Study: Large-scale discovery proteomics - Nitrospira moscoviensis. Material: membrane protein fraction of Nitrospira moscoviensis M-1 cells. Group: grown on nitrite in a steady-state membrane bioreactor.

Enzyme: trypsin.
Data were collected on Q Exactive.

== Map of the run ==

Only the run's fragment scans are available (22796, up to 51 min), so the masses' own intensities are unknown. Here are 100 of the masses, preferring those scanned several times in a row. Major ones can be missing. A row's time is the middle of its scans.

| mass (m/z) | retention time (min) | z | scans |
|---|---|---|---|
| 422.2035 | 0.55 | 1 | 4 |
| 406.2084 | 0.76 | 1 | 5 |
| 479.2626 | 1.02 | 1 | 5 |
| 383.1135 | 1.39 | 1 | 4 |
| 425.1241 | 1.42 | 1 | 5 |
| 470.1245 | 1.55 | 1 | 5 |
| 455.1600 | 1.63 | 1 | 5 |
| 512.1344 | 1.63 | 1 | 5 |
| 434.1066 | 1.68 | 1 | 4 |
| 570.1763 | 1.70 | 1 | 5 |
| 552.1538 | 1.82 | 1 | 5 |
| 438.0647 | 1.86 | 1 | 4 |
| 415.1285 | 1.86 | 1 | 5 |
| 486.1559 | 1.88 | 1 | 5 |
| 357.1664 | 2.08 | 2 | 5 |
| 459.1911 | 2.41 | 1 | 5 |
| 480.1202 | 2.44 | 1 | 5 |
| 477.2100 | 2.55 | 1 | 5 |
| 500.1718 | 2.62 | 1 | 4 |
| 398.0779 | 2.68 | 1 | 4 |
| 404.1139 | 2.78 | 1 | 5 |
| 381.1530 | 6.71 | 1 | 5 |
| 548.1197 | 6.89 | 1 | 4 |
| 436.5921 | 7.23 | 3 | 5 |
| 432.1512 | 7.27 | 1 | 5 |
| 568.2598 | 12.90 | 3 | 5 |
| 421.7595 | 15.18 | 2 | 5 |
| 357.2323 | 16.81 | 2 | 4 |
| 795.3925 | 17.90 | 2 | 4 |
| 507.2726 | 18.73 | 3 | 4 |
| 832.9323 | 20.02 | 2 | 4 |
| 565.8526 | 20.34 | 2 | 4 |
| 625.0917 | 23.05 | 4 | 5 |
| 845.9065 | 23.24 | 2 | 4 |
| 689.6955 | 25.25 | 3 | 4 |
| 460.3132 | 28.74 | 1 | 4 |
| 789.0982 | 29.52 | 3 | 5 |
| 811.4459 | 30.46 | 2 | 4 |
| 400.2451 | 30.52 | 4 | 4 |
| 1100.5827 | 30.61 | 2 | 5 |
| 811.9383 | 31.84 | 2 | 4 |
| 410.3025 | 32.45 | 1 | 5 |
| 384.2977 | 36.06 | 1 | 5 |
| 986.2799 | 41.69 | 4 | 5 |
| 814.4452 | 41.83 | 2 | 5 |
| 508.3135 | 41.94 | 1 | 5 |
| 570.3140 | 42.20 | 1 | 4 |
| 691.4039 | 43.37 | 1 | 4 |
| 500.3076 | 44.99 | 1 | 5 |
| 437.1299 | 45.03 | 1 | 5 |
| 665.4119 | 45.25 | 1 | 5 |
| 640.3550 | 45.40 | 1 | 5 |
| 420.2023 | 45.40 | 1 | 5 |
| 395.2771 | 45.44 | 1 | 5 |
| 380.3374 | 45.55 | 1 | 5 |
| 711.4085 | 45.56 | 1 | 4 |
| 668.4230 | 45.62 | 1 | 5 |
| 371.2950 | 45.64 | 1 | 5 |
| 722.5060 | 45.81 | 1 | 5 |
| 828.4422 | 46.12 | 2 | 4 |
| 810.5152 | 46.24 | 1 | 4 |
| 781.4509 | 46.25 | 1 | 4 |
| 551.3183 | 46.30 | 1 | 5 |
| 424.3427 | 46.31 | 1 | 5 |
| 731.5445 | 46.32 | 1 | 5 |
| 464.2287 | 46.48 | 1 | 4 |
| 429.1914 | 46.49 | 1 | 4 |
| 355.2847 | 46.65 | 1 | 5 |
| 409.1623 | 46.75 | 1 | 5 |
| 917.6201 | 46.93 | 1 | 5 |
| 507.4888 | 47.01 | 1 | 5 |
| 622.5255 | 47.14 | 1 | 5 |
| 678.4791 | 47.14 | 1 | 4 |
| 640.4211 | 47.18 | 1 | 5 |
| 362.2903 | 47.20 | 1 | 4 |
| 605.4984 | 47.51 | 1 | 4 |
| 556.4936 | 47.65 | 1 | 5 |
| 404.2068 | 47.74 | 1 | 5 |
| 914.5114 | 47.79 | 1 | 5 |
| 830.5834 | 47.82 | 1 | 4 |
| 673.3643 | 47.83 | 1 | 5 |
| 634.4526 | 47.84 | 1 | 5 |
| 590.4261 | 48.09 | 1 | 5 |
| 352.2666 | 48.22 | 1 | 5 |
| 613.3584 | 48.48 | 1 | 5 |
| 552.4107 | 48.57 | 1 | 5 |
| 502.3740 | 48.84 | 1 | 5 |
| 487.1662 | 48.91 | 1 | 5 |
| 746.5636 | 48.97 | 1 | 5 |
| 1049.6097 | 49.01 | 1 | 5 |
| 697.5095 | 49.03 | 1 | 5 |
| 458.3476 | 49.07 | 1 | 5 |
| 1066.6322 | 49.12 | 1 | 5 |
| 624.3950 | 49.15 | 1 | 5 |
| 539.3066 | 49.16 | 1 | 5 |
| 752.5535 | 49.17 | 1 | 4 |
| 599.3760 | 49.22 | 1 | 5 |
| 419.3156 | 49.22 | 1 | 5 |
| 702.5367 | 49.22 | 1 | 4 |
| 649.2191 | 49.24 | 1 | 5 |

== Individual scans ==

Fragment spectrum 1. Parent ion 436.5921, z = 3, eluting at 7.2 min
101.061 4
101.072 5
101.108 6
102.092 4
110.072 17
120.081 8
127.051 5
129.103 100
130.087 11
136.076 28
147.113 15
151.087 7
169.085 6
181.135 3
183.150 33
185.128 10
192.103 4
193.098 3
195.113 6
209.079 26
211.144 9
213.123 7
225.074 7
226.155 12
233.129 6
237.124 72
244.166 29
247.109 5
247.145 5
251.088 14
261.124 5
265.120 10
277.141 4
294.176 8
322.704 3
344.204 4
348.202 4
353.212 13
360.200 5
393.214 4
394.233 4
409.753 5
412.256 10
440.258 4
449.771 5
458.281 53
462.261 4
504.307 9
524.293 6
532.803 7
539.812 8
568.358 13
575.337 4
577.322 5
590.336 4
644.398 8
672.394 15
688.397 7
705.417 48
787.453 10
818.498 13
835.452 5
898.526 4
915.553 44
Shortlist:
#1 KTYPIHRPAPK - 99%
From: ATP synthase subunit beta (atpD, A0A0K2G7Z8)
Assigned peaks: 129.103 [y(1)-H2O+], 237.124 [b(4)-NH3++], 458.281 [y(8)++], 705.417 [y(6)+], 915.553 [y(8)+], 183.150 [int PI-CO], 244.166 [y(2)+], 136.076 [imm(Y)], 110.072 [imm(H)], 147.113 [y(1)+], 672.394 [int PIHRPA], 353.212 [y(6)++], 818.498 [y(7)+], 568.358 [y(5)+], 226.155 [y(2)-H2O+], 130.087 [y(1)-NH3+], 412.256 [y(4)+], 265.120 [int TY], 211.144 [int PI], 504.307 [int PIHR], 539.812 [y(9)++], 688.397 [y(6)-NH3+], 213.123 [b(2)-NH3+], 532.803 [b(9)++], 233.129 [int YP-CO], 524.293 [b(9)-NH3++], 101.108 [a(1)+], 261.124 [int YP], 449.771 [y(8)-NH3++], 409.753 [y(7)++], 247.109 [int TY-H2O], 393.214 [b(3)+], 898.526 [y(8)-NH3+], 590.336 [y(10)++], 462.261 [int HRPA], 348.202 [int PIH]

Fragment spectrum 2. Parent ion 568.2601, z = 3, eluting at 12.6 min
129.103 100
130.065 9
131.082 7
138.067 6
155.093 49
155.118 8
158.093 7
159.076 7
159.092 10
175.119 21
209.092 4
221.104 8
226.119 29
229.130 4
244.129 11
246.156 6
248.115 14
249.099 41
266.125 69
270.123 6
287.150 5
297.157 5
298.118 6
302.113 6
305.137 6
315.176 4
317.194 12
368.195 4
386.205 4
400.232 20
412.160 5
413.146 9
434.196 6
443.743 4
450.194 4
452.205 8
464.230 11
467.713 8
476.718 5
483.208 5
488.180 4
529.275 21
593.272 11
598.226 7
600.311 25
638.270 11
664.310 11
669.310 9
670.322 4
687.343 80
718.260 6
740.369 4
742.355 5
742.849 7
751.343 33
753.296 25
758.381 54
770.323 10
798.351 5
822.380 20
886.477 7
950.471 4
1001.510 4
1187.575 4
Shortlist:
#1 HQWDADKASAEM(ox)AAR - 99%
From: Putative Outer membrane protein, OmpA/MotB family (NITMOv2_0198, A0A0K2G6R5)
Assigned peaks: 687.343 [y(7)-CH4SO+], 266.125 [b(2)+], 758.381 [y(8)-CH4SO+], 249.099 [b(2)-NH3+], 751.343 [y(7)+], 753.296 [b(6)+], 600.311 [y(6)-CH4SO+], 529.275 [y(5)-CH4SO+], 175.119 [y(1)+], 400.232 [y(4)-CH4SO+], 822.380 [y(8)+], 248.115 [b(2)-H2O+], 317.194 [y(3)+], 664.310 [y(6)+], 638.270 [b(5)+], 464.230 [y(4)+], 593.272 [y(5)+], 159.092 [imm(W)], 467.713 [b(8)-H2O++], 452.205 [b(3)+], 886.477 [y(9)-CH4SO+], 158.093 [y(1)-NH3+], 246.156 [y(2)+], 434.196 [b(3)-H2O+], 476.718 [b(8)++], 386.205 [int ADKA], 488.180 [int WDAD], 1187.575 [y(12)-CH4SO+], 229.130 [y(2)-NH3+], 950.471 [y(9)+]

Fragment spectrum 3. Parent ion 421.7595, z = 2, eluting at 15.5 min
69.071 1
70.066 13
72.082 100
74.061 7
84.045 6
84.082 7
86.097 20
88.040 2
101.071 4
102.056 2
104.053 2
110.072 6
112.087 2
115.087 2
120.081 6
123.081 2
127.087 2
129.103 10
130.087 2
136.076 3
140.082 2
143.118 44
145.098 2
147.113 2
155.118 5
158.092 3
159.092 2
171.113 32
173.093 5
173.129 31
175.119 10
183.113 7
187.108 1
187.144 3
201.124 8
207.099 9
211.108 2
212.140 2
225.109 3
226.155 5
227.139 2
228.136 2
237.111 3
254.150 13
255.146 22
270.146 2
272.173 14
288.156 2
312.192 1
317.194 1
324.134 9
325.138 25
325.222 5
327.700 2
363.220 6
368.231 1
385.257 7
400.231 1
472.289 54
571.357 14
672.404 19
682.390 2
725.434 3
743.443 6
Shortlist:
#1 VATVSLPR - 99%
From: Trypsin (P00761, Sus scrofa), a common contaminant
Assigned peaks: 72.082 [imm(V)], 472.289 [y(4)+], 143.118 [a(2)+], 171.113 [b(2)+], 173.129 [int TV-CO], 255.146 [y(2)-NH3+], 86.097 [imm(L/I)], 672.404 [y(6)+], 571.357 [y(5)+], 272.173 [y(2)+], 254.150 [b(3)-H2O+], 70.066 [imm(P)], 175.119 [y(1)+], 201.124 [int TV], 183.113 [int TV-H2O], 74.061 [imm(T)], 385.257 [y(3)+], 363.220 [y(7)-H2O++], 743.443 [y(7)+], 173.093 [int AT], 158.092 [y(1)-NH3+], 725.434 [y(7)-H2O+], 327.700 [y(6)-H2O++], 112.087 [imm(R-NH3)], 145.098 [int AT-CO], 228.136 [y(4)-NH3++], 288.156 [int TVS], 270.146 [int TVS-H2O], 187.108 [int VS], 368.231 [y(3)-NH3+]

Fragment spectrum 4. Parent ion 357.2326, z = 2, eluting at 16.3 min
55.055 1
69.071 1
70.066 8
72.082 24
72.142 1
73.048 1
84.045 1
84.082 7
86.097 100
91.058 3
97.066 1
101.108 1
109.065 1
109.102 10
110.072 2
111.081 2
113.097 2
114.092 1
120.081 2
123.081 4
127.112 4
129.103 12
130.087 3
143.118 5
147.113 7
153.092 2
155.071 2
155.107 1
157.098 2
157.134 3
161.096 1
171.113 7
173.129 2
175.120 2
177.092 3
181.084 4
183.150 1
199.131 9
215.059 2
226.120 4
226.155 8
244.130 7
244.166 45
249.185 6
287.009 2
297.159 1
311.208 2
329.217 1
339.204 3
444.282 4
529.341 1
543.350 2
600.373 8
Shortlist:
#1 LGVSLPK - 99%
From: Putative Vitamin B12 transporter BtuB (NITMOv2_1830, A0A0K2GBC1)
Assigned peaks: 86.097 [imm(L/I)], 244.166 [y(2)+], 72.082 [imm(V)], 129.103 [y(1)-H2O+], 70.066 [imm(P)], 600.373 [y(6)+], 226.155 [y(2)-H2O+], 147.113 [y(1)+], 84.082 [imm(K-NH3)], 244.130 [int GVS], 171.113 [b(2)+], 143.118 [a(2)+], 444.282 [y(4)+], 226.120 [int GVS-H2O], 339.204 [b(4)-H2O+], 130.087 [y(1)-NH3+], 157.098 [int GV], 543.350 [y(5)+], 101.108 [imm(K)]

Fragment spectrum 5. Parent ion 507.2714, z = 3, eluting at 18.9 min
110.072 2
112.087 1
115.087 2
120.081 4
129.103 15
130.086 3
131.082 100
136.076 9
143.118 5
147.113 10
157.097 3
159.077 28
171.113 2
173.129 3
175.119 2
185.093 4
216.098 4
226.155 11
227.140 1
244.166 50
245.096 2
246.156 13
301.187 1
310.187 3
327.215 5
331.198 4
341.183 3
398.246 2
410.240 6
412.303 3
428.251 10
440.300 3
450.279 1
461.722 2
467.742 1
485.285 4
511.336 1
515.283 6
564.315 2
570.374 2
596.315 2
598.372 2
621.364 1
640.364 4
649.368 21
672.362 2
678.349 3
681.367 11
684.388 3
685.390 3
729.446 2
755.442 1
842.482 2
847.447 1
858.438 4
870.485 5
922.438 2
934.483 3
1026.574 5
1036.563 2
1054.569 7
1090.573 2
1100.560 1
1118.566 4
Shortlist:
#1 SAGIRIPM(ox)YSPSPK - 99%
From: Glutamine synthetase (glnA, A0A0K2G9R8)
Assigned peaks: 131.082 [a(2)+], 244.166 [y(2)+], 159.077 [b(2)+], 649.368 [y(12)-CH4SO++], 129.103 [y(1)-H2O+], 226.155 [y(2)-H2O+], 681.367 [y(12)++], 428.251 [y(4)+], 147.113 [y(1)+], 136.076 [imm(Y)], 515.283 [y(5)+], 410.240 [y(4)-H2O+], 327.215 [int GIR], 143.118 [int GI-CO], 485.285 [b(5)+], 858.438 [y(8)-CH4SO+], 331.198 [y(3)+], 216.098 [b(3)+], 185.093 [int SP], 440.300 [int GIRI], 130.086 [y(1)-NH3+], 678.349 [y(6)+], 157.097 [y(3)-H2O++], 598.372 [b(6)+], 564.315 [y(10)-CH4SO++], 171.113 [int GI], 922.438 [y(8)+], 570.374 [a(6)+], 245.096 [int PM(ox)], 596.315 [y(10)++], 672.362 [y(12)-H2O++], 461.722 [y(8)++], 112.087 [imm(R-NH3)], 227.140 [y(2)-NH3+]

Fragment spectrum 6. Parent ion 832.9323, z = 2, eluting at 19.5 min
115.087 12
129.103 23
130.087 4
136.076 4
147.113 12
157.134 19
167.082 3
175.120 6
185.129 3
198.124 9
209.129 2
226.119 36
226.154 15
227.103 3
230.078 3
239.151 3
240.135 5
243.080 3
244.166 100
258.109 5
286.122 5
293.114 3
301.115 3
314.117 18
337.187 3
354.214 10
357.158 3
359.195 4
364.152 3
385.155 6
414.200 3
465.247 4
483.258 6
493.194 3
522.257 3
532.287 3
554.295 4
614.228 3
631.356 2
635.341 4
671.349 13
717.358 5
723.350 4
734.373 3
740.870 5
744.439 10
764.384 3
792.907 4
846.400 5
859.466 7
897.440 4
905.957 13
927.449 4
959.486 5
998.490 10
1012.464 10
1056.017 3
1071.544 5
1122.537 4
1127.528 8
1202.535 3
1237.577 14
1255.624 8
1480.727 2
Shortlist:
#1 AIPQKEAYELYDPK - 99%
From: Alginate export domain-containing protein (NITMOv2_4425, A0A0K2GIM6)
Assigned peaks: 244.166 [y(2)+], 129.103 [y(1)-H2O+], 157.134 [a(2)+], 226.154 [y(2)-H2O+], 147.113 [y(1)+], 354.214 [int PQK], 998.490 [y(8)+], 1255.624 [y(10)+], 1127.528 [y(9)+], 483.258 [int PQKE], 717.358 [int PQKEAY], 740.870 [y(12)++], 554.295 [int PQKEA], 130.087 [y(1)-NH3+], 136.076 [imm(Y)], 927.449 [y(7)+], 359.195 [y(3)+], 635.341 [y(5)+], 764.384 [y(6)+], 185.129 [b(2)+], 522.257 [y(4)+], 364.152 [int EAY], 493.194 [int EAYE], 1480.727 [y(12)+]

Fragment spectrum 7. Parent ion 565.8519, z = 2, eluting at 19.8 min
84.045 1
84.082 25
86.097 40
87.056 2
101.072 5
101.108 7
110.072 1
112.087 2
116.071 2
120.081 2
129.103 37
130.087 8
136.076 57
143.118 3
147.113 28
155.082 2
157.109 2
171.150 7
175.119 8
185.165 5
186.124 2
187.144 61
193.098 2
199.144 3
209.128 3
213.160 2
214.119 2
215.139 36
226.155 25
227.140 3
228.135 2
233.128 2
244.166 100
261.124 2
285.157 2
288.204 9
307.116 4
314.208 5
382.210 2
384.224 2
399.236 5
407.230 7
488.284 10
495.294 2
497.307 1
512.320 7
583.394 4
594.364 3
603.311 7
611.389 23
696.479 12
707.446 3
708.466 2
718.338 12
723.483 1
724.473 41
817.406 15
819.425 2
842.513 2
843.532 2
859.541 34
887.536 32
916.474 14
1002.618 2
Shortlist:
#1 RIEIVLYPK - 99%
From: OmpA-like domain-containing protein (NITMOv2_2507, A0A0K2GD97)
Assigned peaks: 244.166 [y(2)+], 136.076 [imm(Y)], 724.473 [b(6)+], 86.097 [imm(L/I)], 129.103 [y(1)-H2O+], 859.541 [a(7)+], 887.536 [b(7)+], 147.113 [y(1)+], 226.155 [y(2)-H2O+], 84.082 [imm(K-NH3)], 611.389 [b(5)+], 696.479 [a(6)+], 130.087 [y(1)-NH3+], 407.230 [y(3)+], 101.108 [imm(K)], 512.320 [b(4)+], 399.236 [b(3)+], 185.165 [int IV-CO], 583.394 [a(5)+], 707.446 [b(6)-NH3+], 594.364 [b(5)-NH3+], 227.140 [y(2)-NH3+], 495.294 [b(4)-NH3+], 213.160 [int IV], 233.128 [int YP-CO], 261.124 [int YP], 382.210 [b(3)-NH3+], 112.087 [imm(R-NH3)], 84.045 [imm(E-H2O)]

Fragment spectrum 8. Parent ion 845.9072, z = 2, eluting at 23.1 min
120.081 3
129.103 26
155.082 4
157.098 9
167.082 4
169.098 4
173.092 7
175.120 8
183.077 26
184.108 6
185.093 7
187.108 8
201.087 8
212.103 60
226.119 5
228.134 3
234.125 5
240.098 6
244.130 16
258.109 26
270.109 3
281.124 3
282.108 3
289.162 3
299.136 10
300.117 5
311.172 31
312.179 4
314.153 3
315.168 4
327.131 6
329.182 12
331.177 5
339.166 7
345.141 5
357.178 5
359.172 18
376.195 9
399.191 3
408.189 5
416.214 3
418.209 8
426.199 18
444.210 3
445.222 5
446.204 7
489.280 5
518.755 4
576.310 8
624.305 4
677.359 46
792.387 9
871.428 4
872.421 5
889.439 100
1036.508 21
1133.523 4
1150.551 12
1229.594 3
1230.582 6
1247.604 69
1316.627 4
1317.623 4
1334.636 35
Shortlist:
#1 EAGVSPNFPDTSLSNR - 99%
From: Peptidoglycan-associated protein (pal, A0A0K2GHI3)
Assigned peaks: 889.439 [y(8)+], 1247.604 [y(11)+], 212.103 [int PN], 677.359 [y(6)+], 1334.636 [y(12)+], 129.103 [int GV-CO], 183.077 [b(2)-H2O+], 258.109 [b(3)+], 1036.508 [y(9)+], 359.172 [y(3)-NH3+], 426.199 [b(5)-H2O+], 244.130 [int GVS], 1150.551 [y(10)+], 329.182 [a(4)+], 299.136 [int SPN], 792.387 [y(7)+], 376.195 [y(3)+], 157.098 [int GV], 201.087 [b(2)+], 576.310 [y(5)+], 187.108 [int VS], 175.120 [y(1)+], 339.166 [b(4)-H2O+], 173.092 [a(2)+], 185.093 [int SP], 446.204 [int SPNF], 1230.582 [y(11)-NH3+], 184.108 [int PN-CO], 240.098 [b(3)-H2O+], 226.119 [int GVS-H2O], 489.280 [y(4)+], 872.421 [y(8)-NH3+], 357.178 [b(4)+], 445.222 [y(8)++], 169.098 [int VS-H2O], 624.305 [y(11)++], 1317.623 [y(12)-H2O+ M+1], 167.082 [int SP-H2O], 871.428 [y(8)-H2O+], 1133.523 [y(10)-NH3+], 518.755 [y(9)++], 315.168 [int LSN], 1316.627 [y(12)-H2O+], 289.162 [y(2)+], 416.214 [a(5)+], 1229.594 [y(11)-H2O+], 281.124 [int SPN-H2O], 228.134 [int AGV], 120.081 [imm(F)], 444.210 [b(5)+]

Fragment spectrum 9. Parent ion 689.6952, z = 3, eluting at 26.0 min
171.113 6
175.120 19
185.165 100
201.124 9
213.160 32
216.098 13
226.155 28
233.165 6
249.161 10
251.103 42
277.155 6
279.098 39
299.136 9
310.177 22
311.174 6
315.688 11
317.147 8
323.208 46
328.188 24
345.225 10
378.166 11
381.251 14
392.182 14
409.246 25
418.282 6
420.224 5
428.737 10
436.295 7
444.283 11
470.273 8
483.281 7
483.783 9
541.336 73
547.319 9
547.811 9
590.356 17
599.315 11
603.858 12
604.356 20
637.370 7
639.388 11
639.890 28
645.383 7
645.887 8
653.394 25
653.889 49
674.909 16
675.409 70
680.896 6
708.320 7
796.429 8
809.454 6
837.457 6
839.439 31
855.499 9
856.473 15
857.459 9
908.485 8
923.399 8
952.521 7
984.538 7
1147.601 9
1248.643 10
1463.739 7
Shortlist:
#1 IVDYLSQTYEGKEPPKIS - 99%
From: Putative dihem cytochrome c (NITMOv2_3642, A0A0K2GGR8)
Assigned peaks: 185.165 [a(2)+], 541.336 [y(5)+], 323.208 [int PPK], 213.160 [b(2)+], 328.188 [b(3)+], 310.177 [b(3)-H2O+], 392.182 [int DYL], 378.166 [int VDY], 444.283 [y(4)+], 1248.643 [y(11)+], 855.499 [y(8)+], 1147.601 [y(10)+], 201.124 [y(2)-H2O+], 299.136 [int SQT-H2O], 317.147 [int SQT], 984.538 [y(9)+], 1463.739 [y(13)+], 436.295 [int PPKI]

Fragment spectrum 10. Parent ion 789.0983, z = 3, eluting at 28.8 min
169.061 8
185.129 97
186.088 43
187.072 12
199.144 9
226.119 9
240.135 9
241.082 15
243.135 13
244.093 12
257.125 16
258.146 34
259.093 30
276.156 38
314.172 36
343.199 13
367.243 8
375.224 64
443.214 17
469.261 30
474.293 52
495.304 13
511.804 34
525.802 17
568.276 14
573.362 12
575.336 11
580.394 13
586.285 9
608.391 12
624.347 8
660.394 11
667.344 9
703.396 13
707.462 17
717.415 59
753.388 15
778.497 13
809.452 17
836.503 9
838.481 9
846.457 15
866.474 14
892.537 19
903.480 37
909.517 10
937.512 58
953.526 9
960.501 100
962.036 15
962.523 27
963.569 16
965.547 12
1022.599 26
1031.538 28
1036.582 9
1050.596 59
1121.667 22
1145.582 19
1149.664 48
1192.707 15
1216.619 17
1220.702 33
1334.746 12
Shortlist:
#1 ALEEPIRQIVANAGGEGSVVVEK - 99%
From: Chaperonin GroEL (groEL, A0A0K2G9S5)
Assigned peaks: 960.501 [y(10)+], 185.129 [b(2)+], 375.224 [y(3)+], 1050.596 [b(9)+], 717.415 [y(7)+], 937.512 [b(8)+], 474.293 [y(4)+], 1149.664 [b(10)+], 186.088 [int AN], 276.156 [y(2)+], 903.480 [y(9)+], 314.172 [b(3)+], 258.146 [y(2)-H2O+], 1220.702 [b(11)+], 259.093 [int EE], 469.261 [b(8)++], 1031.538 [y(11)+], 1022.599 [a(9)+], 1121.667 [a(10)+], 1145.582 [y(12)+], 443.214 [b(4)+], 1216.619 [y(13)+], 707.462 [int PIRQIV], 525.802 [b(9)++], 809.452 [b(7)+], 257.125 [int ANA], 1192.707 [a(11)+], 241.082 [int EE-H2O], 846.457 [y(8)+], 962.036 [y(19)++], 703.396 [b(13)++], 495.304 [int PIRQ], 243.135 [int LE], 343.199 [int GSVV], 573.362 [y(5)+], 187.072 [int GE], 1334.746 [b(12)+], 608.391 [int PIRQI], 244.093 [int GGE], 575.336 [b(10)++], 660.394 [y(6)+], 909.517 [a(8)+], 199.144 [int VV], 953.526 [y(19)-NH3++], 367.243 [int PIR], 169.061 [int GE-H2O]

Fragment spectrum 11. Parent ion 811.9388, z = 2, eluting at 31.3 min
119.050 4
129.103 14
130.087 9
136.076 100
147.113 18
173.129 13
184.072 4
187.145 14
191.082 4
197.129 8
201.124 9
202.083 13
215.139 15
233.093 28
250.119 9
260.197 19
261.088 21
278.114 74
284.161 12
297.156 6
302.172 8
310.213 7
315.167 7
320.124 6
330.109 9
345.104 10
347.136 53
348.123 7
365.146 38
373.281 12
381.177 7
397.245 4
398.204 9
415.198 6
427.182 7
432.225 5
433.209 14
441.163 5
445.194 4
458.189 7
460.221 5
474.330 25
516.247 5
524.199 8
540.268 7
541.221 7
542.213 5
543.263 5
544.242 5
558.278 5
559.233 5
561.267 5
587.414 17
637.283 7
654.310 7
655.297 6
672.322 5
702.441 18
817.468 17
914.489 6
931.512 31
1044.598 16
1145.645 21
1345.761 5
Shortlist:
#1 YNSLTINN(deam)DITLLK - 98%
From: Chymotrypsinogen A (P00766, Bos taurus), a common contaminant
Assigned peaks: 136.076 [imm(Y)], 278.114 [b(2)+], 347.136 [b(3)-H2O+], 365.146 [b(3)+], 931.512 [y(8)+], 474.330 [y(4)+], 261.088 [b(2)-NH3+], 1145.645 [y(10)+], 260.197 [y(2)+], 147.113 [y(1)+], 702.441 [y(6)+], 817.468 [y(7)+], 587.414 [y(5)+], 1044.598 [y(9)+], 215.139 [int LT], 187.145 [int LT-CO], 129.103 [y(1)-H2O+], 202.083 [int NS], 173.129 [int SL-CO], 373.281 [y(3)+], 284.161 [int SLT-H2O], 345.104 [int NN(deam)D], 130.087 [y(1)-NH3+], 250.119 [a(2)+], 201.124 [int SL], 302.172 [int SLT], 197.129 [int LT-H2O], 315.167 [int NSL], 348.123 [b(3)-NH3+], 458.189 [int INN(deam)D], 297.156 [int NSL-H2O], 914.489 [y(8)-NH3+], 460.221 [b(4)-H2O+], 561.267 [b(5)-H2O+], 1345.761 [y(12)+], 184.072 [int NS-H2O], 445.194 [int N(deam)DIT]

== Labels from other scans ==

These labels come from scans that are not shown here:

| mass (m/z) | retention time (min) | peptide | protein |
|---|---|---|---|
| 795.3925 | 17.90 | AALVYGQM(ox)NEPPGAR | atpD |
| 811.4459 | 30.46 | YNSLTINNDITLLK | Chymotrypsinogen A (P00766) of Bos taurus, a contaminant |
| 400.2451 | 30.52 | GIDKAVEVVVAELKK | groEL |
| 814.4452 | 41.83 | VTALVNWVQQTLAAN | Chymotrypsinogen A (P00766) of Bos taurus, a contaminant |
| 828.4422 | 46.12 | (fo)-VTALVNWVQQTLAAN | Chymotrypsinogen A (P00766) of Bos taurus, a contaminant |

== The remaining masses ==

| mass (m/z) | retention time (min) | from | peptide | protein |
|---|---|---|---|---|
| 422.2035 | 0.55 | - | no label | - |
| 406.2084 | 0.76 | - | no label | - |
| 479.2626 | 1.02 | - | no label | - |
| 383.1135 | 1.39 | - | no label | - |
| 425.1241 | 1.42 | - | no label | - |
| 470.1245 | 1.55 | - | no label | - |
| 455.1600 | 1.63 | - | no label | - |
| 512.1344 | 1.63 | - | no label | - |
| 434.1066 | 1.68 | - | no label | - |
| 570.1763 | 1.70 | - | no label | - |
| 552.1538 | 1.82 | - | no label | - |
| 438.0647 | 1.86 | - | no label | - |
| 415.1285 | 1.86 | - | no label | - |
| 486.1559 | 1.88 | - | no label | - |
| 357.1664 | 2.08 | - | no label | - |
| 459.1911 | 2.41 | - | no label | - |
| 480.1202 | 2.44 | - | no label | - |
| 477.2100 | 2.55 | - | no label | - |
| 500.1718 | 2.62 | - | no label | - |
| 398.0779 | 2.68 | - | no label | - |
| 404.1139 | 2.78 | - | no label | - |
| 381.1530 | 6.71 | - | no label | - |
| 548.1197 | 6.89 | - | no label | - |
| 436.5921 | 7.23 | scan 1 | KTYPIHRPAPK | atpD |
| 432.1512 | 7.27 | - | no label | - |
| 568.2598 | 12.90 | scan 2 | HQWDADKASAEM(ox)AAR | Putative Outer membrane protein, OmpA/MotB family (A0A0K2G6R5) |
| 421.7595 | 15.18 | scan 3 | VATVSLPR | Trypsin (P00761) of Sus scrofa, a contaminant |
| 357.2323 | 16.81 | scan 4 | LGVSLPK | Putative Vitamin B12 transporter BtuB (A0A0K2GBC1) |
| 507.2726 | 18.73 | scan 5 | SAGIRIPM(ox)YSPSPK | glnA |
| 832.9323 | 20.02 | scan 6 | AIPQKEAYELYDPK | Alginate export domain-containing protein (A0A0K2GIM6) |
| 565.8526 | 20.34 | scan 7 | RIEIVLYPK | OmpA-like domain-containing protein (A0A0K2GD97) |
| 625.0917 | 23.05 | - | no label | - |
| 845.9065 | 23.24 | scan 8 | EAGVSPNFPDTSLSNR | pal |
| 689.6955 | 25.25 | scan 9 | IVDYLSQTYEGKEPPKIS | Putative dihem cytochrome c (A0A0K2GGR8) |
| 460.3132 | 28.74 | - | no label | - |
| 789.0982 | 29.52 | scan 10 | ALEEPIRQIVANAGGEGSVVVEK | groEL |
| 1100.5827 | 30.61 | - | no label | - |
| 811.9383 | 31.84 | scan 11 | YNSLTINN(deam)DITLLK | Chymotrypsinogen A (P00766) of Bos taurus, a contaminant |
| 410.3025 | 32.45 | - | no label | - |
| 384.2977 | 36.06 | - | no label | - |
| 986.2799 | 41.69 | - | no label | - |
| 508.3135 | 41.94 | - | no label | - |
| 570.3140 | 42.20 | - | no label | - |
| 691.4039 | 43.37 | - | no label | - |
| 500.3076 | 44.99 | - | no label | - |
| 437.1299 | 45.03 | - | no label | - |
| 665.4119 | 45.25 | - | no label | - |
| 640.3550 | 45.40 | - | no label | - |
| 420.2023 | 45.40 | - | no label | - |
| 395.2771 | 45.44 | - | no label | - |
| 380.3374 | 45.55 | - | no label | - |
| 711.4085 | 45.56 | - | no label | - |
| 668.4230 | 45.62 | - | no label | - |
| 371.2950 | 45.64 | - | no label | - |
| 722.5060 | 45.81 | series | probably a PEG-type polymer or detergent, in a series with steps of C2H4O | - |
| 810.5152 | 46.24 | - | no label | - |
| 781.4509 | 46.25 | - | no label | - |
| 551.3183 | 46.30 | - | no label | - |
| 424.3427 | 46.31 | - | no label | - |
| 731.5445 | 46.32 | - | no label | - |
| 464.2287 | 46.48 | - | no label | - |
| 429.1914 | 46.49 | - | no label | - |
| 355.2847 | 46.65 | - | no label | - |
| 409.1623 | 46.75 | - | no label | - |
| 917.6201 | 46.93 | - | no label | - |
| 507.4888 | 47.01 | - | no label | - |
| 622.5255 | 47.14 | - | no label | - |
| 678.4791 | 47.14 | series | probably a PEG-type polymer or detergent, in a series with steps of C2H4O | - |
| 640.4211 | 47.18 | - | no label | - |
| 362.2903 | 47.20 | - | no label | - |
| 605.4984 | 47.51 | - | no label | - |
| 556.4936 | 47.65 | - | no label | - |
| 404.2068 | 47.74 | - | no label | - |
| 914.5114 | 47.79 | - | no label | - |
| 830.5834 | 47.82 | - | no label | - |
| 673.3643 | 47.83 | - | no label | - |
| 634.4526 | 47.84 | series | probably a PEG-type polymer or detergent, in a series with steps of C2H4O | - |
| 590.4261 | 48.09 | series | probably a PEG-type polymer or detergent, in a series with steps of C2H4O | - |
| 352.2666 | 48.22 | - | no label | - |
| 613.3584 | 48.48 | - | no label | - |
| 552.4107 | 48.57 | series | probably a PEG-type polymer or detergent, in a series with steps of C2H4O | - |
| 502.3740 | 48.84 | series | probably a PEG-type polymer or detergent, in a series with steps of C2H4O | - |
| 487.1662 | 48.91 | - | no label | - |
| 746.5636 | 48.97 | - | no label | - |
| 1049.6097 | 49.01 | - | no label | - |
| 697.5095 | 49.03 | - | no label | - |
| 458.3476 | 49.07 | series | probably a PEG-type polymer or detergent, in a series with steps of C2H4O | - |
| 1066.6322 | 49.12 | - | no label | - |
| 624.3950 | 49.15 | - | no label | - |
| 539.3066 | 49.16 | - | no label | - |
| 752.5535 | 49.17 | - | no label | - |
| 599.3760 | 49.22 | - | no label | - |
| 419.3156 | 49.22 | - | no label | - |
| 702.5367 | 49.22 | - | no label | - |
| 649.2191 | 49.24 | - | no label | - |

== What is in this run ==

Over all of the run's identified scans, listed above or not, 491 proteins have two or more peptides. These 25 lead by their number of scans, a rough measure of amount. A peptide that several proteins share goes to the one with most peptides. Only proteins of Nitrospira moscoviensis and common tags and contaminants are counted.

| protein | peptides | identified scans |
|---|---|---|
| Chaperonin GroEL (groEL, A0A0K2G9S5) | 108 | 430 |
| OmpA-like domain-containing protein (NITMOv2_2507, A0A0K2GD97) | 84 | 348 |
| Putative Nitrite oxidoreductase, alpha subunit (NITMOv2_4538, A0A0K2GJY5) | 107 | 247 |
| Putative Vitamin B12 transporter BtuB (NITMOv2_1830, A0A0K2GBC1) | 87 | 220 |
| Putative Outer membrane protein, OmpA/MotB family (NITMOv2_0198, A0A0K2G6R5) | 61 | 200 |
| ATP synthase subunit beta (atpD, A0A0K2G7Z8) | 57 | 161 |
| Peptidoglycan-associated protein (pal, A0A0K2GHI3) | 41 | 129 |
| Putative Nitrite oxidoreductase, cytochrome c containing membrane subunit (NITMOv2_3640, A0A0K2GHE3) | 52 | 125 |
| Glutamine synthetase (glnA, A0A0K2G9R8) | 47 | 106 |
| Putative Nitrite oxidoreductase, beta subunit (NITMOv2_4533, A0A0K2GJX9) | 49 | 104 |
| Alginate export domain-containing protein (NITMOv2_4425, A0A0K2GIM6) | 40 | 100 |
| Viral histone-like protein (hupB, A0A0K2GIF8) | 26 | 96 |
| Large ribosomal subunit protein uL13 (rplM, A0A0K2GC42) | 30 | 81 |
| Plastocyanin-like domain-containing protein (NITMOv2_3660, A0A0K2GHG0) | 55 | 75 |
| ATP synthase subunit alpha (atpA, A0A0K2G725) | 31 | 68 |
| Chymotrypsinogen A (P00766, Bos taurus), a common contaminant | 16 | 68 |
| Transporter (NITMOv2_1616, A0A0K2GAS0) | 34 | 66 |
| Multifunctional fusion protein (rplJL, A0A0K2G9H7) | 36 | 62 |
| DNA-directed RNA polymerase subunit beta (rpoB, A0A0K2GAJ6) | 49 | 60 |
| Isocitrate dehydrogenase [NADP] (idh, A0A0K2G8E9) | 39 | 55 |
| DNA-directed RNA polymerase subunit beta' (rpoC, A0A0K2G9J9) | 38 | 50 |
| Large ribosomal subunit protein uL5 (rplE, A0A0K2G9J7) | 23 | 49 |
| DNA-directed RNA polymerase subunit alpha (rpoA, A0A0K2G9L2) | 25 | 45 |
| Putative NHL repeat protein (NITMOv2_1342, A0A0K2G9Z7) | 32 | 44 |
| Large ribosomal subunit protein uL4 (rplD, A0A0K2G9L7) | 25 | 44 |